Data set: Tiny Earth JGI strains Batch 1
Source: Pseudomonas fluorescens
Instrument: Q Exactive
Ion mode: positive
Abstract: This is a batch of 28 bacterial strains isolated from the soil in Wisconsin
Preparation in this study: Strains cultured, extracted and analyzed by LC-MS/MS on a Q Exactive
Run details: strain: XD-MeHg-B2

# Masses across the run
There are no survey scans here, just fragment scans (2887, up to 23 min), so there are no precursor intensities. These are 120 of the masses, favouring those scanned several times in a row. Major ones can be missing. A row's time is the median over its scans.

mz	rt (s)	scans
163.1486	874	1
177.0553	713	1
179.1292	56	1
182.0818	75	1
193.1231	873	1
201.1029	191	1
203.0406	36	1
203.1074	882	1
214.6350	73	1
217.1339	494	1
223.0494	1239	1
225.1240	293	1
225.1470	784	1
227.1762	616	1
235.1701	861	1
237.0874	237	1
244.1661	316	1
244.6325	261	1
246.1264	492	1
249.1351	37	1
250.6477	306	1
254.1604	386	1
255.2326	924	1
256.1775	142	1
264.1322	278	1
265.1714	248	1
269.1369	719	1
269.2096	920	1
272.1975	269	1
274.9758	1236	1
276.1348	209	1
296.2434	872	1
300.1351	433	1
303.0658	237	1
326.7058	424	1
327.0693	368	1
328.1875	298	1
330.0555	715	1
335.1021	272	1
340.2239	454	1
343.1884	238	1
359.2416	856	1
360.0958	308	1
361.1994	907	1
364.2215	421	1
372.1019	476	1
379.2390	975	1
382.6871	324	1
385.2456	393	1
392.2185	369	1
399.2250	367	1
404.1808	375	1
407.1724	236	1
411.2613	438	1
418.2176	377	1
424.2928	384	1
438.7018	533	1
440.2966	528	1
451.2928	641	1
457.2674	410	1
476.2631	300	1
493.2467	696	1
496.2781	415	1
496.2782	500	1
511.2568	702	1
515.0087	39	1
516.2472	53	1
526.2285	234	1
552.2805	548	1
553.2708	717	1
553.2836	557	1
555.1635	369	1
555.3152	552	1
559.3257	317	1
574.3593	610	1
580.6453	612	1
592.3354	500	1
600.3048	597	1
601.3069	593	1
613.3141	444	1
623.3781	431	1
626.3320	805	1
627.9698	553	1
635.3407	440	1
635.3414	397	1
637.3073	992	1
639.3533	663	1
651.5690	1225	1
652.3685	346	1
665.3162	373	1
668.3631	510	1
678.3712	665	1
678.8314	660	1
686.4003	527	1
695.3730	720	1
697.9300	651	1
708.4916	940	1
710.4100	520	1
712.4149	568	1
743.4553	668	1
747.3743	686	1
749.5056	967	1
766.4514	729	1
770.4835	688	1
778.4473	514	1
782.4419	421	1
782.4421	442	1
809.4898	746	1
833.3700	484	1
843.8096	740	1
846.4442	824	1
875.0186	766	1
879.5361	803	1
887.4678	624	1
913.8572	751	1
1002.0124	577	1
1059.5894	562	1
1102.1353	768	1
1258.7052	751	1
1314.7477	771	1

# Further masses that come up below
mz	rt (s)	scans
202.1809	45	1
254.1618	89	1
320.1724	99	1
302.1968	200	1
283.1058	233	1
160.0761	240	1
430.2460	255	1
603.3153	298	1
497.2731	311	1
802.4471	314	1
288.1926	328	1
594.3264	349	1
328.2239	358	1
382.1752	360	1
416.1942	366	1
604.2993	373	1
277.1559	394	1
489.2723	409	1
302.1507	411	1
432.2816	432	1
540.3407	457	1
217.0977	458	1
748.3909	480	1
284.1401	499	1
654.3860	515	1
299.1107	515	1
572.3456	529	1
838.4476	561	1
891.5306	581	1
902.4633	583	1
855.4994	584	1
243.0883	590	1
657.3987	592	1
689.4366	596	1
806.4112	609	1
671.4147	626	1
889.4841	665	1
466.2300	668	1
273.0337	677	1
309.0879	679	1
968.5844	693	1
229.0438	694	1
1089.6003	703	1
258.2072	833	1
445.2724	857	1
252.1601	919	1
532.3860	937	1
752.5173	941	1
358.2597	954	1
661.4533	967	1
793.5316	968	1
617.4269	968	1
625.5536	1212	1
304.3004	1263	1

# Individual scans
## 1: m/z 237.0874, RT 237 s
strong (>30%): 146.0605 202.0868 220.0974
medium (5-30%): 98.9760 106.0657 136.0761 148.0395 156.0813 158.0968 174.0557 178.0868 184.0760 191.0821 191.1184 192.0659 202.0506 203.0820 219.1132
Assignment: [M+H]+ of C11H12N2O4; probably Formylkynurenine, NC(CC(=O)c1ccccc1NC=O)C(=O)O or a near isomer.
Ranked candidates for C11H12N2O4 [M+H]+:
Formylkynurenine, NC(CC(=O)c1ccccc1NC=O)C(=O)O, p=0.49
O=C(O)C1CC2(O)c3ccccc3NC2(O)N1, p=0.05
3-(3-hydroxy-2-oxo-2,3-dihydro-1H-indol-3-yl)-alanine, NC(CC1(O)C(=O)Nc2ccccc21)C(=O)O, p=0.05
other, p=0.41
Assigned peaks:
106.0657 = C7H8N+ (C4H5NO4 lost)
136.0761 = C8H10NO+ (C3H3NO3 lost)
146.0605 = C9H8NO+ (C2H5NO3 lost)
148.0395 = C8H6NO2+ (C3H7NO2 lost)
174.0557 = C10H8NO2+ (CH5NO2 lost)
178.0868 = C10H12NO2+ (CHNO2 lost)
191.0821 = C10H11N2O2+ (CH2O2 lost)
192.0659 = C10H10NO3+ (CH3NO lost)
202.0506 = C11H8NO3+ (H2O + NH3 lost)

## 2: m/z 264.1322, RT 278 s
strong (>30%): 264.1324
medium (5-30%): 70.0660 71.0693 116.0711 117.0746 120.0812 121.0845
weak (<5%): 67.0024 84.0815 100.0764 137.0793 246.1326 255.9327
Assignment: Tentatively CC(C)CC1NC(=O)C(CCC(N)=O)NC1=O or a related isomer (C11H19N3O3, [M+Na]+). This ion alone may not settle the call.
Assigned peaks:
70.0660 = C4H8N+ (C7H11N2NaO3 lost)
84.0815 = C5H10N+ (C6H9N2NaO3 lost)
100.0764 = C5H10NO+ (C6H9N2NaO2 lost)
116.0711 = C5H10NO2+ (C6H9N2NaO lost)
120.0812 = C8H10N+ (C3H9N2NaO3 lost)
264.1324 = precursor

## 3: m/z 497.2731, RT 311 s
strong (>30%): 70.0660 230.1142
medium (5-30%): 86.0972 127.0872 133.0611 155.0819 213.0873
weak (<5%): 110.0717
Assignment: Tentatively CCC(C)C(NC(=O)C1CCCN1C(=O)CN)C(=O)N1CCCC1C(=O)NC(CC(N)=O)C(=O)O or a related isomer (C22H36N6O7, [M+H]+).
Ranked candidates for C22H36N6O7 [M+H]+:
CCC(C)C(NC(=O)C1CCCN1C(=O)CN)C(=O)N1CCCC1C(=O)NC(CC(N)=O)C(=O)O, p=0.20
CC(C)CC(NC(=O)C1CCCN1C(=O)CN)C(=O)N1CCCC1C(=O)NC(CC(N)=O)C(=O)O (in silico), p=0.06
other, p=0.74
Assigned peaks:
70.0660 = C4H8N+
86.0972 = C5H12N+
127.0872 = C6H11N2O+
133.0611 = C4H9N2O3+
155.0819 = C7H11N2O2+
213.0873 = C9H13N2O4+
230.1142 = C9H16N3O4+

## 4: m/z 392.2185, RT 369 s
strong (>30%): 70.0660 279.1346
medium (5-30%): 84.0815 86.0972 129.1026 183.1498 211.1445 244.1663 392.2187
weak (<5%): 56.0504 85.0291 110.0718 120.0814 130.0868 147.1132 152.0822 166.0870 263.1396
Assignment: Tentatively Ile-Pro-Tyr, CCC(C)C(N)C(=O)N1CCCC1C(=O)NC(Cc1ccc(O)cc1)C(=O)O or a related isomer (C20H29N3O5, [M+H]+).
Ranked candidates for C20H29N3O5 [M+H]+:
Ile-Pro-Tyr, CCC(C)C(N)C(=O)N1CCCC1C(=O)NC(Cc1ccc(O)cc1)C(=O)O, p=0.29
Leu-Pro-Tyr, CC(C)CC(N)C(=O)N1CCCC1C(=O)NC(Cc1ccc(O)cc1)C(=O)O, p=0.15
other, p=0.56
Assigned peaks:
70.0660 = C4H8N+
84.0815 = C5H10N+
86.0972 = C5H12N+
110.0718 = C5H8N3+
120.0814 = C8H10N+
129.1026 = C6H13N2O+
147.1132 = C6H15N2O2+
183.1498 = C10H19N2O+
211.1445 = C11H19N2O2+ (C9H11NO3 lost)
244.1663 = C11H22N3O3+ (C9H8O2 lost)
279.1346 = C14H19N2O4+ (C6H11NO lost)
392.2187 = precursor

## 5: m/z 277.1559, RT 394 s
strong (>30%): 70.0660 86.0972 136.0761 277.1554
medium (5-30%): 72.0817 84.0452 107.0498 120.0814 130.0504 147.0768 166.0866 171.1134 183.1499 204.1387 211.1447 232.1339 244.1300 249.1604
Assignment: Tentatively Cyclo(Tyr-Leu), CC(C)CC1NC(=O)C(Cc2ccc(O)cc2)NC1=O or a related isomer (C15H20N2O3, [M+H]+).
Ranked candidates for C15H20N2O3 [M+H]+:
Cyclo(Tyr-Leu), CC(C)CC1NC(=O)C(Cc2ccc(O)cc2)NC1=O, p=0.20
CCC(C)C1NC(=O)C(Cc2ccc(O)cc2)NC1=O, p=0.13
other, p=0.67
Assigned peaks:
70.0660 = C4H8N+
72.0817 = C4H10N+
84.0452 = C4H6NO+ (C11H15NO2 lost)
86.0972 = C5H12N+ (C10H9NO3 lost)
107.0498 = C7H7O+ (C8H14N2O2 lost)
120.0814 = C8H10N+ (C7H11NO3 lost)
130.0504 = C5H8NO3+ (C10H13N lost)
136.0761 = C8H10NO+ (C7H11NO2 lost)
147.0768 = C5H11N2O3+ (C10H10 lost)
166.0866 = C9H12NO2+ (C6H9NO lost)
171.1134 = C8H15N2O2+ (C7H6O lost)
204.1387 = C13H18NO+ (C2H3NO2 lost)
211.1447 = C11H19N2O2+ (C4H2O lost)
232.1339 = C14H18NO2+ (CH3NO lost)
249.1604 = C14H21N2O2+ (CO lost)
277.1554 = precursor

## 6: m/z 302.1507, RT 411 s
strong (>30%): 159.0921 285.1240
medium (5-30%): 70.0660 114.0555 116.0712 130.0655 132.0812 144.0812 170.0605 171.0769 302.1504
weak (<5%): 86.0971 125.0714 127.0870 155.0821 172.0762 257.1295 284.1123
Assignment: Tentative: trp-pro (C16H19N3O3, [M+H]+), NC(Cc1c[nH]c2ccccc12)C(=O)N1CCCC1C(=O)O, or a close isomer.
Assigned peaks:
132.0812 = C9H10N+ (C7H10N2O3 lost)
144.0812 = C10H10N+ (C6H10N2O3 lost)
159.0921 = C10H11N2+ (C6H9NO3 lost)
170.0605 = C11H8NO+ (C5H12N2O2 lost)
257.1295 = C15H17N2O2+ (CH3NO lost)
285.1240 = C16H17N2O3+ (NH3 lost)
302.1504 = precursor

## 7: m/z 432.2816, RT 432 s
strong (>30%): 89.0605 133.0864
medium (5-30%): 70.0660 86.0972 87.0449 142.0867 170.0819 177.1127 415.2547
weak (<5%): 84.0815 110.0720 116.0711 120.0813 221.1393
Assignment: Likely Nonaethylene glycol, OCCOCCOCCOCCOCCOCCOCCOCCOCCO (C18H38O10, [M+NH4]+). Class: Organooxygen compounds.
Ranked candidates for C18H38O10 [M+NH4]+:
Nonaethylene glycol, OCCOCCOCCOCCOCCOCCOCCOCCOCCO, p=0.85
other, p=0.15
Assigned peaks:
87.0449 = C4H7O2+
89.0605 = C4H9O2+ from *CCOCCO
133.0864 = C6H13O3+ from *CCOCCOCCO
170.0819 = C8H12NO3+
177.1127 = C8H17O4+ from *CCOCCOCCOCCO
415.2547 = C18H39O10+ (NH3 lost)

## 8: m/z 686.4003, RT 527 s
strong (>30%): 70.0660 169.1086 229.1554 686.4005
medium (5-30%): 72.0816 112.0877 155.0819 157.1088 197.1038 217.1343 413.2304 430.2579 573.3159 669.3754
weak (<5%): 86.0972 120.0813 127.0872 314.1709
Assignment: Tentatively CCC(C)C(NC(=O)C1CCCN1C(=O)C(Cc1ccccc1)NC(=O)C1CCCN1C(=O)CNC(=O)C(N)CCCNC(=N)N)C(=O)O or a related isomer (C33H51N9O7, [M+H]+).
Assigned peaks:
70.0660 = C4H8N+
72.0816 = C4H10N+
86.0972 = C5H12N+
112.0877 = C5H10N3+
120.0813 = C8H10N+
127.0872 = C6H11N2O+
155.0819 = C7H11N2O2+
157.1088 = C6H13N4O+
169.1086 = C7H13N4O+
197.1038 = C8H13N4O2+
217.1343 = C13H17N2O+
229.1554 = C11H21N2O3+
430.2579 = C21H32N7O3+
573.3159 = C27H41N8O6+ (C6H11NO lost)
669.3754 = C33H49N8O7+ (NH3 lost)
686.4005 = precursor

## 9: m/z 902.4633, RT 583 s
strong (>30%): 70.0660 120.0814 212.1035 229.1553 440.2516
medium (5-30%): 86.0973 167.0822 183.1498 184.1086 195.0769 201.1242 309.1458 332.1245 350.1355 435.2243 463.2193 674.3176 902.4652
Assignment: Tentatively CCC(C)C(NC(=O)C1CCCN1C(=O)C(CC(N)=O)NC(=O)C1CCCN1C(=O)C(NC(=O)C(CC(=O)O)NC(=O)C(CO)NC(=O)C(N)Cc1ccccc1)C(C)CC)C(=O)O or a related isomer (C42H63N9O13, [M+H]+).
Ranked candidates for C42H63N9O13 [M+H]+:
CCC(C)C(NC(=O)C1CCCN1C(=O)C(CC(N)=O)NC(=O)C1CCCN1C(=O)C(NC(=O)C(CC(=O)O)NC(=O)C(CO)NC(=O)C(N)Cc1ccccc1)C(C)CC)C(=O)O, p=0.28
CCC(C)C(NC(=O)C(CC(=O)O)NC(=O)C(CO)NC(=O)C(N)Cc1ccccc1)C(=O)N1CCCC1C(=O)NC(CC(N)=O)C(=O)N1CCCC1C(=O)NC(CC(C)C)C(=O)O (in silico), p=0.03
other, p=0.69
Assigned peaks:
70.0660 = C4H8N+
86.0973 = C5H12N+
120.0814 = C8H10N+
167.0822 = C8H11N2O2+
183.1498 = C10H19N2O+
184.1086 = C8H14N3O2+
195.0769 = C9H11N2O3+
201.1242 = C9H17N2O3+
212.1035 = C9H14N3O3+
229.1553 = C11H21N2O3+
309.1458 = C15H21N2O5+
332.1245 = C16H18N3O5+
350.1355 = C16H20N3O6+
902.4652 = precursor

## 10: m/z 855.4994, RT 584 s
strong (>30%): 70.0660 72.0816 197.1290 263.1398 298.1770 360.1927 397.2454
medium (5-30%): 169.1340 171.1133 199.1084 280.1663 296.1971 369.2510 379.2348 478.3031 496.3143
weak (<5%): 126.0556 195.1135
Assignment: Tentatively CC(C)C(NC(=O)C(NC(=O)C1CCCN1C(=O)C(N)C(C)O)C(C)C)C(=O)NC(C(=O)N1CCCC1C(=O)N1CCCC1C(=O)NC(Cc1ccccc1)C(=O)O)C(C)C or a related isomer (C43H66N8O10, [M+H]+).
Assigned peaks:
70.0660 = C4H8N+
72.0816 = C4H10N+
169.1340 = C9H17N2O+
171.1133 = C8H15N2O2+
197.1290 = C10H17N2O2+
199.1084 = C9H15N2O3+
263.1398 = C14H19N2O3+
280.1663 = C14H22N3O3+
296.1971 = C15H26N3O3+
298.1770 = C14H24N3O4+
360.1927 = C19H26N3O4+
369.2510 = C18H33N4O4+

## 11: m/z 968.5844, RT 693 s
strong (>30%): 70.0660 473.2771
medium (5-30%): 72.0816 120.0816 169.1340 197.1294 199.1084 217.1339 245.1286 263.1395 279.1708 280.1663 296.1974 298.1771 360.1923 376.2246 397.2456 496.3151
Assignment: Tentatively CC(C)CC(NC(=O)C(Cc1ccccc1)NC(=O)C1CCCN1C(=O)C1CCCN1C(=O)C(NC(=O)C(NC(=O)C(NC(=O)C1CCCN1C(=O)C(N)C(C)O)C(C)C)C(C)C)C(C)C)C(=O)O or a related isomer (C49H77N9O11, [M+H]+).
Ranked candidates for C49H77N9O11 [M+H]+:
CC(C)CC(NC(=O)C(Cc1ccccc1)NC(=O)C1CCCN1C(=O)C1CCCN1C(=O)C(NC(=O)C(NC(=O)C(NC(=O)C1CCCN1C(=O)C(N)C(C)O)C(C)C)C(C)C)C(C)C)C(=O)O, p=0.29
other, p=0.71
Assigned peaks:
70.0660 = C4H8N+
72.0816 = C4H10N+
120.0816 = C8H10N+
169.1340 = C9H17N2O+
197.1294 = C10H17N2O2+
199.1084 = C9H15N2O3+
217.1339 = C13H17N2O+
245.1286 = C14H17N2O2+
263.1395 = C14H19N2O3+
279.1708 = C15H23N2O3+
280.1663 = C14H22N3O3+
296.1974 = C15H26N3O3+
298.1771 = C14H24N3O4+
360.1923 = C19H26N3O4+
376.2246 = C20H30N3O4+

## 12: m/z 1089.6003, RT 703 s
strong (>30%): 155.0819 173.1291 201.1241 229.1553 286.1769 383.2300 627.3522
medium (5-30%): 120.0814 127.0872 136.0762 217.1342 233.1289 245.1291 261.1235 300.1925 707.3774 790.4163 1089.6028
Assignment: Tentatively CCC(C)C(NC(=O)C1CCCN1C(=O)CNC(=O)C1CCCN1C(=O)C(Cc1ccccc1)NC(=O)C1CCCN1C(=O)C(Cc1ccc(O)cc1)NC(=O)C(NC(=O)C(CC(C)C)NC(=O)C(N)CO)C(C)C)C(=O)O or a related isomer (C55H80N10O13, [M+H]+).
Assigned peaks:
120.0814 = C8H10N+
127.0872 = C6H11N2O+
136.0762 = C8H10NO+
155.0819 = C7H11N2O2+
173.1291 = C8H17N2O2+
201.1241 = C9H17N2O3+
217.1342 = C13H17N2O+
229.1553 = C11H21N2O3+
233.1289 = C13H17N2O2+
245.1291 = C14H17N2O2+
261.1235 = C14H17N2O3+
286.1769 = C13H24N3O4+
300.1925 = C14H26N3O4+
1089.6028 = precursor

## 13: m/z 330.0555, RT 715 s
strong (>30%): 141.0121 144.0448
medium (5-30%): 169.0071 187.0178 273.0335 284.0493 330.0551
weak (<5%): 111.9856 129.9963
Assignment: Likely Indolokine A3, O=C(O)CNC(=O)c1csc(C(=O)c2c[nH]c3ccccc23)n1 (C15H11N3O4S, [M+H]+). Class: Carboxylic acids and derivatives.
Ranked candidates for C15H11N3O4S [M+H]+:
Indolokine A3, O=C(O)CNC(=O)c1csc(C(=O)c2c[nH]c3ccccc23)n1, p=0.79
other, p=0.21
Assigned peaks:
111.9856 = C4H2NOS+
129.9963 = C4H4NO2S+
141.0121 = C5H5N2OS+ (C10H7NO3 lost)
144.0448 = C9H6NO+ from *C(=O)c1c[nH]c2ccccc12
169.0071 = C6H5N2O2S+ (C9H7NO2 lost)
273.0335 = C13H9N2O3S+ (C2H3NO lost)
284.0493 = C14H10N3O2S+ (CH2O2 lost)
330.0551 = precursor

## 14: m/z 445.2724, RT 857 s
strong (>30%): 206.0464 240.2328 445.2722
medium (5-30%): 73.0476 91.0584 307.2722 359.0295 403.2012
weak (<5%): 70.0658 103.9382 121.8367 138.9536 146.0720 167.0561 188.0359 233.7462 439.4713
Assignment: [M+Na]+ of C20H42N2O5S; probably CCCCCCCCCCCC(=O)NCCC[N+](C)(C)CC(O)CS(=O)(=O)[O-] or a near isomer.
Assigned peaks:
91.0584 = C4H11S+
240.2328 = C15H30NO+
307.2722 = C17H36N2NaO+ (C3H6O4S lost)
445.2722 = precursor

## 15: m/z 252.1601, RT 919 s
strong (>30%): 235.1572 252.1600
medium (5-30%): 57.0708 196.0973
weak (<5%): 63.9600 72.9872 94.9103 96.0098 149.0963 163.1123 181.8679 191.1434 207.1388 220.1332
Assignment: 2,6-Di-tert-butyl-4-nitrophenol, C14H21NO3, [M+H]+, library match (level 2). SMILES CC(C)(C)c1cc([N+](=O)[O-])cc(C(C)(C)C)c1O.
Assigned peaks:
57.0708 = C4H9+ from *C(C)(C)C
149.0963 = C10H13O+ (C4H9NO2 lost)
163.1123 = C11H15O+ (C3H7NO2 lost)
191.1434 = C13H19O+ (CH3NO2 lost)
196.0973 = C10H14NO3+ from *c1cc([N+](=O)[O-])cc(C(C)(C)C)c1O
207.1388 = C13H19O2+ (CH3NO lost)
220.1332 = C13H18NO2+ (CH4O lost)
235.1572 = C14H21NO2+•
252.1600 = precursor

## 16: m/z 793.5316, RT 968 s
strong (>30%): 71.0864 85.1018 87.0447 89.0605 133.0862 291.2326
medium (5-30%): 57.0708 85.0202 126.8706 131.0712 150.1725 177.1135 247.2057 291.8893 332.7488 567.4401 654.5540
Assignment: Likely CCCCCCCCCc1ccc(OCCOCCOCCOCCOCCOCCOCCOCCOCCOCCOCCOCCOCCO)cc1 (C41H76O14, [M+H]+).
Ranked candidates for C41H76O14 [M+H]+:
CCCCCCCCCc1ccc(OCCOCCOCCOCCOCCOCCOCCOCCOCCOCCOCCOCCOCCO)cc1, p=0.73
other, p=0.27
Assigned peaks:
57.0708 = C4H9+ from *CCCC
71.0864 = C5H11+ from *CCCCC
85.1018 = C6H13+ from *CCCCCC
87.0447 = C4H7O2+
89.0605 = C4H9O2+ from *CCOCCO
131.0712 = C6H11O3+
133.0862 = C6H13O3+ from *CCOCCOCCO
177.1135 = C8H17O4+ from *CCOCCOCCOCCO
247.2057 = C17H27O+ from *CCOc1ccc(CCCCCCCCC)cc1
291.2326 = C19H31O2+ from *CCOCCOc1ccc(CCCCCCCCC)cc1

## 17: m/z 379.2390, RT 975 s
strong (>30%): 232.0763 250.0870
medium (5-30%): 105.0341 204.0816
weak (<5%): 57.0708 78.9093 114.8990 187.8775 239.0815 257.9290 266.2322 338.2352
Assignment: C24H27NO2, seen as [M+NH4]+; assigned to Octocrylene, CCCCC(CC)COC(=O)C(C#N)=C(c1ccccc1)c1ccccc1.
Ranked candidates for C24H27NO2 [M+NH4]+:
Octocrylene, CCCCC(CC)COC(=O)C(C#N)=C(c1ccccc1)c1ccccc1, p=0.95
other, p=0.05
Assigned peaks:
105.0341 = C7H5O+
204.0816 = C15H10N+ from *C(C#N)=C(c1ccccc1)c1ccccc1
250.0870 = C16H12NO2+ from *OC(=O)C(C#N)=C(c1ccccc1)c1ccccc1

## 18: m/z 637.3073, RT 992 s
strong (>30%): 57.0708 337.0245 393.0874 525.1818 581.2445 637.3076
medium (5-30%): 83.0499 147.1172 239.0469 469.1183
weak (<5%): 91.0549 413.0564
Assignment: Tentatively CC(C)(C)c1ccc(OP2(=O)OCC3(CO2)COP(=O)(Oc2ccc(C(C)(C)C)cc2C(C)(C)C)OC3)c(C(C)(C)C)c1 (C33H50O8P2, [M+H]+).
Ranked candidates for C33H50O8P2 [M+H]+:
CC(C)(C)c1ccc(OP2(=O)OCC3(CO2)COP(=O)(Oc2ccc(C(C)(C)C)cc2C(C)(C)C)OC3)c(C(C)(C)C)c1, p=0.65
other, p=0.35
Assigned peaks:
57.0708 = C4H9+
83.0499 = C5H7O+
147.1172 = C11H15+
239.0469 = C11H12O4P+
337.0245 = C11H15O8P2+
393.0874 = C15H23O8P2+
469.1183 = C21H27O8P2+ (C12H24 lost)
525.1818 = C25H35O8P2+ (C8H16 lost)
581.2445 = C29H43O8P2+ (C4H8 lost)
637.3076 = precursor

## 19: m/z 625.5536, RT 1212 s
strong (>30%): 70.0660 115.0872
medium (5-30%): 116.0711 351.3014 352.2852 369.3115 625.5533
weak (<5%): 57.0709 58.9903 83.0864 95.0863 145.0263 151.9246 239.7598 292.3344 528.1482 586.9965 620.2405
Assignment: Tentatively CCCCCCCCCCCCCCCC(=O)OC(CCCCCCCCCCCCC)CC(=O)NC(CCCN)C(=O)O or a related isomer (C37H72N2O5, [M+H]+).
Ranked candidates for C37H72N2O5 [M+H]+:
CCCCCCCCCCCCCCCC(=O)OC(CCCCCCCCCCCCC)CC(=O)NC(CCCN)C(=O)O, p=0.42
CCCCCCCCCCCCCCCC(=O)OC(CCCCCCCC)CCCCCCC(=O)NC(CCCN)C(=O)O, p=0.04
other, p=0.54
Assigned peaks:
70.0660 = C4H8N+
115.0872 = C5H11N2O+
116.0711 = C5H10NO2+
351.3014 = C21H39N2O2+
352.2852 = C21H38NO3+
369.3115 = C21H41N2O3+
625.5533 = precursor

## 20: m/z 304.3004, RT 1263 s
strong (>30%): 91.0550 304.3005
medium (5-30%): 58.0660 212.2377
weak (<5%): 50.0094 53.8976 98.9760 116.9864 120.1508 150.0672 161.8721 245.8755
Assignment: Benzododecinium, CCCCCCCCCCCC[N+](C)(C)Cc1ccccc1 or a close isomer (C21H38N, [M]+).
Ranked candidates for C21H38N [M]+:
Benzododecinium, CCCCCCCCCCCC[N+](C)(C)Cc1ccccc1, p=0.47
other, p=0.53
Assigned peaks:
58.0660 = C3H8N+
91.0550 = C7H7+
212.2377 = C14H30N+ (C7H8 lost)
304.3005 = precursor

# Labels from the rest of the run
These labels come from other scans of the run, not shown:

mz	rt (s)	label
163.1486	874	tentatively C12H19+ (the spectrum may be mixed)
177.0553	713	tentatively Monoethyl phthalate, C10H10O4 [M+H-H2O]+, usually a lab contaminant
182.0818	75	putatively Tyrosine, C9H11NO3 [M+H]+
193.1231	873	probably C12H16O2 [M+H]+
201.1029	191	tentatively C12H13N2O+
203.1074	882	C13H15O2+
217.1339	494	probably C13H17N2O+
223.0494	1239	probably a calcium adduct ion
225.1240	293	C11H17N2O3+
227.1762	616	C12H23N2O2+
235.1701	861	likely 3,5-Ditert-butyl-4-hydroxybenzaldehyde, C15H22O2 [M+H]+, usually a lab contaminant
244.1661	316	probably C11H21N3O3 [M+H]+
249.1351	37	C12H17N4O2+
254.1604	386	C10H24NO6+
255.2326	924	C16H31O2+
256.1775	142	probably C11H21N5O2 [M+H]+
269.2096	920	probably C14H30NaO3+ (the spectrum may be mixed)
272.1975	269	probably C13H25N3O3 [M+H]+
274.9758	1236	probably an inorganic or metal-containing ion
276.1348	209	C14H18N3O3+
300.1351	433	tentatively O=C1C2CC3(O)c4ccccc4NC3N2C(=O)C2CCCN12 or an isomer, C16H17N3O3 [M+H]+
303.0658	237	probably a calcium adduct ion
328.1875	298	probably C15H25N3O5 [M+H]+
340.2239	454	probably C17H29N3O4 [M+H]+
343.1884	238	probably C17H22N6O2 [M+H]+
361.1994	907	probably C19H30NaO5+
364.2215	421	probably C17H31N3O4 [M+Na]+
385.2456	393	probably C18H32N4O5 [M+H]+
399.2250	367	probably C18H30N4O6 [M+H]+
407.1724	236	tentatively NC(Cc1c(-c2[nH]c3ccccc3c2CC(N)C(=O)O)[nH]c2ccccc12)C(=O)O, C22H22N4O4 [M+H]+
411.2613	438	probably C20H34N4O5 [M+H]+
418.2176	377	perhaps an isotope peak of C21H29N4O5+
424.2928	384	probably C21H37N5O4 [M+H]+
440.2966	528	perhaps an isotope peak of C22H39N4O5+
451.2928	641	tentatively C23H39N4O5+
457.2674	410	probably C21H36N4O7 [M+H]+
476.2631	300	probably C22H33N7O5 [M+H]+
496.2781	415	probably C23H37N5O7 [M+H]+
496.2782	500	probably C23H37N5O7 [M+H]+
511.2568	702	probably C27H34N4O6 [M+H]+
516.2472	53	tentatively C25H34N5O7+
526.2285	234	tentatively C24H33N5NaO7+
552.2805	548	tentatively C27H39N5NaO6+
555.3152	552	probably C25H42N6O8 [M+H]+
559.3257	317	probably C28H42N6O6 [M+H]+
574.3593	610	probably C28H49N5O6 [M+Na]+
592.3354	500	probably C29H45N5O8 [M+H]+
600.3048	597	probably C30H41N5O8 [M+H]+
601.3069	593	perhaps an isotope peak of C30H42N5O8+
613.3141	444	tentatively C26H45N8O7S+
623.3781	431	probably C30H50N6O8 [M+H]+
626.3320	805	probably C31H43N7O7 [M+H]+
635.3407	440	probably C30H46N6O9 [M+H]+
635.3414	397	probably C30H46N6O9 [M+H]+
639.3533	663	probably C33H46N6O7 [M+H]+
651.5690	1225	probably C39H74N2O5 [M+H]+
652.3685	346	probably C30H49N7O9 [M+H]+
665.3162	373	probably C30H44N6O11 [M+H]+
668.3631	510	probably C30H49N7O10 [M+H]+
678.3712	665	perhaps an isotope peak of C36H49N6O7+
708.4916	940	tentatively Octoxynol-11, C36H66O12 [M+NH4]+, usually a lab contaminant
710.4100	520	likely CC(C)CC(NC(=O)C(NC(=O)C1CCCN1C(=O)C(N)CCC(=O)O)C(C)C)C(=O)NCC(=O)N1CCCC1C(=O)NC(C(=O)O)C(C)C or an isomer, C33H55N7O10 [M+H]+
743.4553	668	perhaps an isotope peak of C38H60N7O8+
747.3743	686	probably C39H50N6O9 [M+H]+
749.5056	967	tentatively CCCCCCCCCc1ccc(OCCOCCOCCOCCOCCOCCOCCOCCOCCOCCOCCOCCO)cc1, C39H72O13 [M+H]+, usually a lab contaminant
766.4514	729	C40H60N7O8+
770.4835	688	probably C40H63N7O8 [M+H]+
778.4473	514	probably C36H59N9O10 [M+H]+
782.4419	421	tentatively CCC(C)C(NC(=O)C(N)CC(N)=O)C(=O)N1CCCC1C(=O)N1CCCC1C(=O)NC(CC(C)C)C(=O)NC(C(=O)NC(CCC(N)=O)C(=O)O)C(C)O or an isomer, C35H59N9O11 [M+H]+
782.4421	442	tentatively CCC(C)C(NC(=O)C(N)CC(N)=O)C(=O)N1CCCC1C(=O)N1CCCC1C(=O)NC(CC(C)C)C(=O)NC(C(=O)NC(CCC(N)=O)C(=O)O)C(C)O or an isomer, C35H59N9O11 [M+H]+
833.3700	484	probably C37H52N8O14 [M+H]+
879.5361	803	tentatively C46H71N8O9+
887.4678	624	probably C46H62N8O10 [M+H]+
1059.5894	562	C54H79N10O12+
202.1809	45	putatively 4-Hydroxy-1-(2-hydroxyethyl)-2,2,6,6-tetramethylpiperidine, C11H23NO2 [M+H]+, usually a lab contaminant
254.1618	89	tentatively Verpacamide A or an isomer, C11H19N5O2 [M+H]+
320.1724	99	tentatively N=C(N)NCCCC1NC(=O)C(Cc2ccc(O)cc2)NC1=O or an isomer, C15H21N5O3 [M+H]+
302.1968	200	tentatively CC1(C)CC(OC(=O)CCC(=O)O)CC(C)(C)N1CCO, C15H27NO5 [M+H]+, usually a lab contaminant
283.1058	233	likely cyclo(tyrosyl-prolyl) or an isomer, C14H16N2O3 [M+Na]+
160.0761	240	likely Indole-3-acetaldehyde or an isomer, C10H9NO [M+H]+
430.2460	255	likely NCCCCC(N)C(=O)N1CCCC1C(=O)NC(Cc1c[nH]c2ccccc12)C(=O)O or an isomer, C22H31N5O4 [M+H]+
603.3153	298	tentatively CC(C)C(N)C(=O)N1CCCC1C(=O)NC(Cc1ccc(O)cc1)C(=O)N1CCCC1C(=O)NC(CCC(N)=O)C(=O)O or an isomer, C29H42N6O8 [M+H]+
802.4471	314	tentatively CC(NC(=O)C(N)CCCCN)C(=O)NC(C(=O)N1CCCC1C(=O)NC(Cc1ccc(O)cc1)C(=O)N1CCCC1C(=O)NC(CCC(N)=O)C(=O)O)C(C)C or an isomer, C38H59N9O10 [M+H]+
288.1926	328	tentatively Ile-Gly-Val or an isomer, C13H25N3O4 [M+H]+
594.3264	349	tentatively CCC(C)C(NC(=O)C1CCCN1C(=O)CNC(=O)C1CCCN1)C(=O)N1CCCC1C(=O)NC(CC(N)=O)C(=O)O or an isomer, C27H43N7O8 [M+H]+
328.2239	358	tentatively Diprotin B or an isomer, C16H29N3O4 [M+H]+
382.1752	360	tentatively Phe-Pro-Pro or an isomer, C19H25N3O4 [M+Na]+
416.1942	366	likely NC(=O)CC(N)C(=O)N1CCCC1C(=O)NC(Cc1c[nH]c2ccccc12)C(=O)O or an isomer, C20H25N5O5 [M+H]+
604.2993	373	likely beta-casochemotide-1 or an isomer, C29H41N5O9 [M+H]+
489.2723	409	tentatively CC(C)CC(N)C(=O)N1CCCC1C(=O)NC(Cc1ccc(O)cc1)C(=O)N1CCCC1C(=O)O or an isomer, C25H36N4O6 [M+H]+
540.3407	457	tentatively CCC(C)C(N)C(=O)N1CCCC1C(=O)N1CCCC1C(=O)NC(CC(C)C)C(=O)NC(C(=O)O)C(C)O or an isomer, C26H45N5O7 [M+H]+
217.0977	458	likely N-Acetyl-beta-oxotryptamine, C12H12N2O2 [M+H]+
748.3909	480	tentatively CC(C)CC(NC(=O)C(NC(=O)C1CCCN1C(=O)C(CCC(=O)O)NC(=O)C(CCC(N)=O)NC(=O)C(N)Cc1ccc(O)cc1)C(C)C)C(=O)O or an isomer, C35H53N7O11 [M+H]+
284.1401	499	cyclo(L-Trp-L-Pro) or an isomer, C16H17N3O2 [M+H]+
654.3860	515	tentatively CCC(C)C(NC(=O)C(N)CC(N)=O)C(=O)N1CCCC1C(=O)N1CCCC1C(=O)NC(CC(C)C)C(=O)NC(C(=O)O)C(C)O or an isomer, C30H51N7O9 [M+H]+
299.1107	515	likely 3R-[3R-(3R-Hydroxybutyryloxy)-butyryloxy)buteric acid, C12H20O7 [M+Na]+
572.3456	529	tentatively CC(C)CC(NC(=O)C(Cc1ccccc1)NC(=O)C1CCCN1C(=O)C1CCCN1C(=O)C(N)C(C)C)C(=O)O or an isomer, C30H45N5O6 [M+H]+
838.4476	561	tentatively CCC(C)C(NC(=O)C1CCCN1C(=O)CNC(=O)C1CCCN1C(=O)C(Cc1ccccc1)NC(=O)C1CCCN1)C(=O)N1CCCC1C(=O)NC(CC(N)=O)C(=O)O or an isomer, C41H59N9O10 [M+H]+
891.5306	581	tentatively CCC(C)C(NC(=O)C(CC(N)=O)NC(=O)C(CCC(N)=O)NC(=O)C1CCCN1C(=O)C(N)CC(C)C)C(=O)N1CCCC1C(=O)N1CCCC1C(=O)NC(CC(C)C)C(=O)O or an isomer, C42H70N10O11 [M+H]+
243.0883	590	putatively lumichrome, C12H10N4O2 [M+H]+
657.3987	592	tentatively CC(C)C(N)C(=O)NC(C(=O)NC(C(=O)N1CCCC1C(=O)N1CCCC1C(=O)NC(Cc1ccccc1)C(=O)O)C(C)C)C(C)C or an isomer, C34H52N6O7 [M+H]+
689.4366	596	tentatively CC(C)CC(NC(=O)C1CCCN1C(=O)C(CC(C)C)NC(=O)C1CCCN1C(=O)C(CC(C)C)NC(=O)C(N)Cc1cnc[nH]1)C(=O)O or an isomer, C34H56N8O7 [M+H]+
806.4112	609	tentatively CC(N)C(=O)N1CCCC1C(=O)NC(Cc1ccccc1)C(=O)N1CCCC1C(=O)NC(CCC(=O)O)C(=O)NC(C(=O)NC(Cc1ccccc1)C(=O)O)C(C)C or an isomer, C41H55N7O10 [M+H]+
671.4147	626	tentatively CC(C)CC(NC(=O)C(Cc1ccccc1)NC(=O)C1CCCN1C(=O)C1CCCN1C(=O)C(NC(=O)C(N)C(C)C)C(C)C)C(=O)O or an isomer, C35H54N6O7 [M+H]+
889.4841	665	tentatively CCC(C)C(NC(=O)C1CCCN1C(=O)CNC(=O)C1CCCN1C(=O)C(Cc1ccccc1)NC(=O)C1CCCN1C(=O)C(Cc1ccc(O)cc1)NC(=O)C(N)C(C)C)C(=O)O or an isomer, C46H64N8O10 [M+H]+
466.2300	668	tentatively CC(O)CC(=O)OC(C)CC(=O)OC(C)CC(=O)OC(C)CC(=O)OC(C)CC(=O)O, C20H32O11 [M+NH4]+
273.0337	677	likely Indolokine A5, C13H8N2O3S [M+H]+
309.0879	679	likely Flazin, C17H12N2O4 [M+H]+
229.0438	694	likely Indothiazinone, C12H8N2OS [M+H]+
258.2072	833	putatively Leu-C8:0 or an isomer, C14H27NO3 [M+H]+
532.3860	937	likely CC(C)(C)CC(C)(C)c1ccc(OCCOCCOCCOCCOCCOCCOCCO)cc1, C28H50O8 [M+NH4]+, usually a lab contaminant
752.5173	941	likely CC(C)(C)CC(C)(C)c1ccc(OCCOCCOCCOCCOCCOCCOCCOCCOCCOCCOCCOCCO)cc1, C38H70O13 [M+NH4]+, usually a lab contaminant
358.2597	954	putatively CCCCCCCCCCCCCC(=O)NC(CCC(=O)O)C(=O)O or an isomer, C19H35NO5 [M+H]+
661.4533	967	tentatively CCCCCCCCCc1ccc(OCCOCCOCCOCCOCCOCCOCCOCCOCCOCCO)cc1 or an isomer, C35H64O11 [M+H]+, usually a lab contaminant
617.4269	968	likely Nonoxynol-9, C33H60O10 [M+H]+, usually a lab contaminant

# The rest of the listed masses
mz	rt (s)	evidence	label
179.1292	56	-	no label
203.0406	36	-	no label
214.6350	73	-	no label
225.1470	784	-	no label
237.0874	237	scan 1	likely Formylkynurenine or an isomer, C11H12N2O4 [M+H]+
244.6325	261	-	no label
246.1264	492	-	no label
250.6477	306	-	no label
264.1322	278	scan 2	tentatively CC(C)CC1NC(=O)C(CCC(N)=O)NC1=O or an isomer, C11H19N3O3 [M+Na]+
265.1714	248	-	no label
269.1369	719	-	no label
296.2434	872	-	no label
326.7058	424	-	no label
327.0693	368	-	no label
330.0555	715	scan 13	likely Indolokine A3, C15H11N3O4S [M+H]+
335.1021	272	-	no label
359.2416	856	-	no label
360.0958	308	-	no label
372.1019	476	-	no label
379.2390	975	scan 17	Octocrylene, C24H27NO2 [M+NH4]+, usually a lab contaminant
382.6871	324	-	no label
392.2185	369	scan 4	tentatively Ile-Pro-Tyr or an isomer, C20H29N3O5 [M+H]+
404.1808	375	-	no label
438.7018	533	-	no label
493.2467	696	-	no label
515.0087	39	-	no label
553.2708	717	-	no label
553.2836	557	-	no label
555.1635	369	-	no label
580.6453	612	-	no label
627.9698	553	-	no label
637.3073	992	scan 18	tentatively CC(C)(C)c1ccc(OP2(=O)OCC3(CO2)COP(=O)(Oc2ccc(C(C)(C)C)cc2C(C)(C)C)OC3)c(C(C)(C)C)c1, C33H50O8P2 [M+H]+, usually a lab contaminant
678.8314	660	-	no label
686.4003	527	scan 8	tentatively CCC(C)C(NC(=O)C1CCCN1C(=O)C(Cc1ccccc1)NC(=O)C1CCCN1C(=O)CNC(=O)C(N)CCCNC(=N)N)C(=O)O or an isomer, C33H51N9O7 [M+H]+
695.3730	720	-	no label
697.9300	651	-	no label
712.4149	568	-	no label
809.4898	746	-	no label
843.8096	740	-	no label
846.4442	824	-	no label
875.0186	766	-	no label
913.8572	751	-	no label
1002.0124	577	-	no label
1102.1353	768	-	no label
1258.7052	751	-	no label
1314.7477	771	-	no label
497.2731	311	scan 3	tentatively CCC(C)C(NC(=O)C1CCCN1C(=O)CN)C(=O)N1CCCC1C(=O)NC(CC(N)=O)C(=O)O or an isomer, C22H36N6O7 [M+H]+
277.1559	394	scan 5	tentatively Cyclo(Tyr-Leu) or an isomer, C15H20N2O3 [M+H]+
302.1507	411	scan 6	tentatively trp-pro or an isomer, C16H19N3O3 [M+H]+
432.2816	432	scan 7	likely Nonaethylene glycol, C18H38O10 [M+NH4]+, usually a lab contaminant
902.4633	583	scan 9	tentatively CCC(C)C(NC(=O)C1CCCN1C(=O)C(CC(N)=O)NC(=O)C1CCCN1C(=O)C(NC(=O)C(CC(=O)O)NC(=O)C(CO)NC(=O)C(N)Cc1ccccc1)C(C)CC)C(=O)O or an isomer, C42H63N9O13 [M+H]+
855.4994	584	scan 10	tentatively CC(C)C(NC(=O)C(NC(=O)C1CCCN1C(=O)C(N)C(C)O)C(C)C)C(=O)NC(C(=O)N1CCCC1C(=O)N1CCCC1C(=O)NC(Cc1ccccc1)C(=O)O)C(C)C or an isomer, C43H66N8O10 [M+H]+
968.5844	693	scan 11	tentatively CC(C)CC(NC(=O)C(Cc1ccccc1)NC(=O)C1CCCN1C(=O)C1CCCN1C(=O)C(NC(=O)C(NC(=O)C(NC(=O)C1CCCN1C(=O)C(N)C(C)O)C(C)C)C(C)C)C(C)C)C(=O)O or an isomer, C49H77N9O11 [M+H]+
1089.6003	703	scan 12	tentatively CCC(C)C(NC(=O)C1CCCN1C(=O)CNC(=O)C1CCCN1C(=O)C(Cc1ccccc1)NC(=O)C1CCCN1C(=O)C(Cc1ccc(O)cc1)NC(=O)C(NC(=O)C(CC(C)C)NC(=O)C(N)CO)C(C)C)C(=O)O or an isomer, C55H80N10O13 [M+H]+
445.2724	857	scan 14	likely CCCCCCCCCCCC(=O)NCCC[N+](C)(C)CC(O)CS(=O)(=O)[O-] or an isomer, C20H42N2O5S [M+Na]+, usually a lab contaminant
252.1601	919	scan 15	putatively 2,6-Di-tert-butyl-4-nitrophenol, C14H21NO3 [M+H]+, usually a lab contaminant
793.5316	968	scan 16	likely CCCCCCCCCc1ccc(OCCOCCOCCOCCOCCOCCOCCOCCOCCOCCOCCOCCOCCO)cc1, C41H76O14 [M+H]+, usually a lab contaminant
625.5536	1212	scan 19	tentatively CCCCCCCCCCCCCCCC(=O)OC(CCCCCCCCCCCCC)CC(=O)NC(CCCN)C(=O)O or an isomer, C37H72N2O5 [M+H]+
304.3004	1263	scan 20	Benzododecinium or an isomer, C21H38N [M]+, usually a lab contaminant

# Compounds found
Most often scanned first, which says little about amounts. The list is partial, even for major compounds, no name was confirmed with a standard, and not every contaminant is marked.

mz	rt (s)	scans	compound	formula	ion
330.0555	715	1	likely Indolokine A3	C15H11N3O4S	[M+H]+
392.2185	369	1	tentatively Ile-Pro-Tyr or an isomer	C20H29N3O5	[M+H]+
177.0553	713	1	tentatively Monoethyl phthalate, usually a lab contaminant	C10H10O4	[M+H-H2O]+
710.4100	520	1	likely CC(C)CC(NC(=O)C(NC(=O)C1CCCN1C(=O)C(N)CCC(=O)O)C(C)C)C(=O)NCC(=O)N1CCCC1C(=O)NC(C(=O)O)C(C)C or an isomer	C33H55N7O10	[M+H]+
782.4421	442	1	tentatively CCC(C)C(NC(=O)C(N)CC(N)=O)C(=O)N1CCCC1C(=O)N1CCCC1C(=O)NC(CC(C)C)C(=O)NC(C(=O)NC(CCC(N)=O)C(=O)O)C(C)O or an isomer	C35H59N9O11	[M+H]+
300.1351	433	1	tentatively O=C1C2CC3(O)c4ccccc4NC3N2C(=O)C2CCCN12 or an isomer	C16H17N3O3	[M+H]+
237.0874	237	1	likely Formylkynurenine or an isomer	C11H12N2O4	[M+H]+
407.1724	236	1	tentatively NC(Cc1c(-c2[nH]c3ccccc3c2CC(N)C(=O)O)[nH]c2ccccc12)C(=O)O	C22H22N4O4	[M+H]+
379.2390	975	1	Octocrylene, usually a lab contaminant	C24H27NO2	[M+NH4]+
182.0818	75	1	putatively Tyrosine	C9H11NO3	[M+H]+
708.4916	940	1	tentatively Octoxynol-11, usually a lab contaminant	C36H66O12	[M+NH4]+
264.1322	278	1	tentatively CC(C)CC1NC(=O)C(CCC(N)=O)NC1=O or an isomer	C11H19N3O3	[M+Na]+
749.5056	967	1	tentatively CCCCCCCCCc1ccc(OCCOCCOCCOCCOCCOCCOCCOCCOCCOCCOCCOCCO)cc1, usually a lab contaminant	C39H72O13	[M+H]+
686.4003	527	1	tentatively CCC(C)C(NC(=O)C1CCCN1C(=O)C(Cc1ccccc1)NC(=O)C1CCCN1C(=O)CNC(=O)C(N)CCCNC(=N)N)C(=O)O or an isomer	C33H51N9O7	[M+H]+
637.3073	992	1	tentatively CC(C)(C)c1ccc(OP2(=O)OCC3(CO2)COP(=O)(Oc2ccc(C(C)(C)C)cc2C(C)(C)C)OC3)c(C(C)(C)C)c1, usually a lab contaminant	C33H50O8P2	[M+H]+
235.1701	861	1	likely 3,5-Ditert-butyl-4-hydroxybenzaldehyde, usually a lab contaminant	C15H22O2	[M+H]+
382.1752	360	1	tentatively Phe-Pro-Pro or an isomer	C19H25N3O4	[M+Na]+
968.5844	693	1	tentatively CC(C)CC(NC(=O)C(Cc1ccccc1)NC(=O)C1CCCN1C(=O)C1CCCN1C(=O)C(NC(=O)C(NC(=O)C(NC(=O)C1CCCN1C(=O)C(N)C(C)O)C(C)C)C(C)C)C(C)C)C(=O)O or an isomer	C49H77N9O11	[M+H]+
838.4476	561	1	tentatively CCC(C)C(NC(=O)C1CCCN1C(=O)CNC(=O)C1CCCN1C(=O)C(Cc1ccccc1)NC(=O)C1CCCN1)C(=O)N1CCCC1C(=O)NC(CC(N)=O)C(=O)O or an isomer	C41H59N9O10	[M+H]+
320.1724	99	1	tentatively N=C(N)NCCCC1NC(=O)C(Cc2ccc(O)cc2)NC1=O or an isomer	C15H21N5O3	[M+H]+
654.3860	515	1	tentatively CCC(C)C(NC(=O)C(N)CC(N)=O)C(=O)N1CCCC1C(=O)N1CCCC1C(=O)NC(CC(C)C)C(=O)NC(C(=O)O)C(C)O or an isomer	C30H51N7O9	[M+H]+
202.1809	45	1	putatively 4-Hydroxy-1-(2-hydroxyethyl)-2,2,6,6-tetramethylpiperidine, usually a lab contaminant	C11H23NO2	[M+H]+
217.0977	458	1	likely N-Acetyl-beta-oxotryptamine	C12H12N2O2	[M+H]+
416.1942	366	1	likely NC(=O)CC(N)C(=O)N1CCCC1C(=O)NC(Cc1c[nH]c2ccccc12)C(=O)O or an isomer	C20H25N5O5	[M+H]+
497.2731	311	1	tentatively CCC(C)C(NC(=O)C1CCCN1C(=O)CN)C(=O)N1CCCC1C(=O)NC(CC(N)=O)C(=O)O or an isomer	C22H36N6O7	[M+H]+
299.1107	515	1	likely 3R-[3R-(3R-Hydroxybutyryloxy)-butyryloxy)buteric acid	C12H20O7	[M+Na]+
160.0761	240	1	likely Indole-3-acetaldehyde or an isomer	C10H9NO	[M+H]+
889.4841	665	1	tentatively CCC(C)C(NC(=O)C1CCCN1C(=O)CNC(=O)C1CCCN1C(=O)C(Cc1ccccc1)NC(=O)C1CCCN1C(=O)C(Cc1ccc(O)cc1)NC(=O)C(N)C(C)C)C(=O)O or an isomer	C46H64N8O10	[M+H]+
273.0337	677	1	likely Indolokine A5	C13H8N2O3S	[M+H]+
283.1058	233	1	likely cyclo(tyrosyl-prolyl) or an isomer	C14H16N2O3	[M+Na]+
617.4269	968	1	likely Nonoxynol-9, usually a lab contaminant	C33H60O10	[M+H]+
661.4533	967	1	tentatively CCCCCCCCCc1ccc(OCCOCCOCCOCCOCCOCCOCCOCCOCCOCCO)cc1 or an isomer, usually a lab contaminant	C35H64O11	[M+H]+
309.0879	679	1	likely Flazin	C17H12N2O4	[M+H]+
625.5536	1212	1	tentatively CCCCCCCCCCCCCCCC(=O)OC(CCCCCCCCCCCCC)CC(=O)NC(CCCN)C(=O)O or an isomer	C37H72N2O5	[M+H]+
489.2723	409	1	tentatively CC(C)CC(N)C(=O)N1CCCC1C(=O)NC(Cc1ccc(O)cc1)C(=O)N1CCCC1C(=O)O or an isomer	C25H36N4O6	[M+H]+
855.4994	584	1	tentatively CC(C)C(NC(=O)C(NC(=O)C1CCCN1C(=O)C(N)C(C)O)C(C)C)C(=O)NC(C(=O)N1CCCC1C(=O)N1CCCC1C(=O)NC(Cc1ccccc1)C(=O)O)C(C)C or an isomer	C43H66N8O10	[M+H]+
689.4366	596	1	tentatively CC(C)CC(NC(=O)C1CCCN1C(=O)C(CC(C)C)NC(=O)C1CCCN1C(=O)C(CC(C)C)NC(=O)C(N)Cc1cnc[nH]1)C(=O)O or an isomer	C34H56N8O7	[M+H]+
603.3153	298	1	tentatively CC(C)C(N)C(=O)N1CCCC1C(=O)NC(Cc1ccc(O)cc1)C(=O)N1CCCC1C(=O)NC(CCC(N)=O)C(=O)O or an isomer	C29H42N6O8	[M+H]+
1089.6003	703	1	tentatively CCC(C)C(NC(=O)C1CCCN1C(=O)CNC(=O)C1CCCN1C(=O)C(Cc1ccccc1)NC(=O)C1CCCN1C(=O)C(Cc1ccc(O)cc1)NC(=O)C(NC(=O)C(CC(C)C)NC(=O)C(N)CO)C(C)C)C(=O)O or an isomer	C55H80N10O13	[M+H]+
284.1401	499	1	cyclo(L-Trp-L-Pro) or an isomer	C16H17N3O2	[M+H]+
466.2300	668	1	tentatively CC(O)CC(=O)OC(C)CC(=O)OC(C)CC(=O)OC(C)CC(=O)OC(C)CC(=O)O	C20H32O11	[M+NH4]+
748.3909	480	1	tentatively CC(C)CC(NC(=O)C(NC(=O)C1CCCN1C(=O)C(CCC(=O)O)NC(=O)C(CCC(N)=O)NC(=O)C(N)Cc1ccc(O)cc1)C(C)C)C(=O)O or an isomer	C35H53N7O11	[M+H]+
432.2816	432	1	likely Nonaethylene glycol, usually a lab contaminant	C18H38O10	[M+NH4]+
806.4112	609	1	tentatively CC(N)C(=O)N1CCCC1C(=O)NC(Cc1ccccc1)C(=O)N1CCCC1C(=O)NC(CCC(=O)O)C(=O)NC(C(=O)NC(Cc1ccccc1)C(=O)O)C(C)C or an isomer	C41H55N7O10	[M+H]+
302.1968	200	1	tentatively CC1(C)CC(OC(=O)CCC(=O)O)CC(C)(C)N1CCO, usually a lab contaminant	C15H27NO5	[M+H]+
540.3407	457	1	tentatively CCC(C)C(N)C(=O)N1CCCC1C(=O)N1CCCC1C(=O)NC(CC(C)C)C(=O)NC(C(=O)O)C(C)O or an isomer	C26H45N5O7	[M+H]+
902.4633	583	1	tentatively CCC(C)C(NC(=O)C1CCCN1C(=O)C(CC(N)=O)NC(=O)C1CCCN1C(=O)C(NC(=O)C(CC(=O)O)NC(=O)C(CO)NC(=O)C(N)Cc1ccccc1)C(C)CC)C(=O)O or an isomer	C42H63N9O13	[M+H]+
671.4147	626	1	tentatively CC(C)CC(NC(=O)C(Cc1ccccc1)NC(=O)C1CCCN1C(=O)C1CCCN1C(=O)C(NC(=O)C(N)C(C)C)C(C)C)C(=O)O or an isomer	C35H54N6O7	[M+H]+
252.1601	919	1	putatively 2,6-Di-tert-butyl-4-nitrophenol, usually a lab contaminant	C14H21NO3	[M+H]+
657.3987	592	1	tentatively CC(C)C(N)C(=O)NC(C(=O)NC(C(=O)N1CCCC1C(=O)N1CCCC1C(=O)NC(Cc1ccccc1)C(=O)O)C(C)C)C(C)C or an isomer	C34H52N6O7	[M+H]+
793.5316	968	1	likely CCCCCCCCCc1ccc(OCCOCCOCCOCCOCCOCCOCCOCCOCCOCCOCCOCCOCCO)cc1, usually a lab contaminant	C41H76O14	[M+H]+
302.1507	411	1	tentatively trp-pro or an isomer	C16H19N3O3	[M+H]+
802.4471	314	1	tentatively CC(NC(=O)C(N)CCCCN)C(=O)NC(C(=O)N1CCCC1C(=O)NC(Cc1ccc(O)cc1)C(=O)N1CCCC1C(=O)NC(CCC(N)=O)C(=O)O)C(C)C or an isomer	C38H59N9O10	[M+H]+
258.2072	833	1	putatively Leu-C8:0 or an isomer	C14H27NO3	[M+H]+
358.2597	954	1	putatively CCCCCCCCCCCCCC(=O)NC(CCC(=O)O)C(=O)O or an isomer	C19H35NO5	[M+H]+
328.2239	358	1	tentatively Diprotin B or an isomer	C16H29N3O4	[M+H]+
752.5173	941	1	likely CC(C)(C)CC(C)(C)c1ccc(OCCOCCOCCOCCOCCOCCOCCOCCOCCOCCOCCOCCO)cc1, usually a lab contaminant	C38H70O13	[M+NH4]+
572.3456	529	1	tentatively CC(C)CC(NC(=O)C(Cc1ccccc1)NC(=O)C1CCCN1C(=O)C1CCCN1C(=O)C(N)C(C)C)C(=O)O or an isomer	C30H45N5O6	[M+H]+
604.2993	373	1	likely beta-casochemotide-1 or an isomer	C29H41N5O9	[M+H]+
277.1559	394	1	tentatively Cyclo(Tyr-Leu) or an isomer	C15H20N2O3	[M+H]+
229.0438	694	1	likely Indothiazinone	C12H8N2OS	[M+H]+
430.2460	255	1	likely NCCCCC(N)C(=O)N1CCCC1C(=O)NC(Cc1c[nH]c2ccccc12)C(=O)O or an isomer	C22H31N5O4	[M+H]+
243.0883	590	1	putatively lumichrome	C12H10N4O2	[M+H]+
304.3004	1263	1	Benzododecinium or an isomer, usually a lab contaminant	C21H38N	[M]+
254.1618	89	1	tentatively Verpacamide A or an isomer	C11H19N5O2	[M+H]+
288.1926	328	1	tentatively Ile-Gly-Val or an isomer	C13H25N3O4	[M+H]+
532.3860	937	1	likely CC(C)(C)CC(C)(C)c1ccc(OCCOCCOCCOCCOCCOCCOCCO)cc1, usually a lab contaminant	C28H50O8	[M+NH4]+
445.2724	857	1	likely CCCCCCCCCCCC(=O)NCCC[N+](C)(C)CC(O)CS(=O)(=O)[O-] or an isomer, usually a lab contaminant	C20H42N2O5S	[M+Na]+
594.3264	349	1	tentatively CCC(C)C(NC(=O)C1CCCN1C(=O)CNC(=O)C1CCCN1)C(=O)N1CCCC1C(=O)NC(CC(N)=O)C(=O)O or an isomer	C27H43N7O8	[M+H]+
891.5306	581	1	tentatively CCC(C)C(NC(=O)C(CC(N)=O)NC(=O)C(CCC(N)=O)NC(=O)C1CCCN1C(=O)C(N)CC(C)C)C(=O)N1CCCC1C(=O)N1CCCC1C(=O)NC(CC(C)C)C(=O)O or an isomer	C42H70N10O11	[M+H]+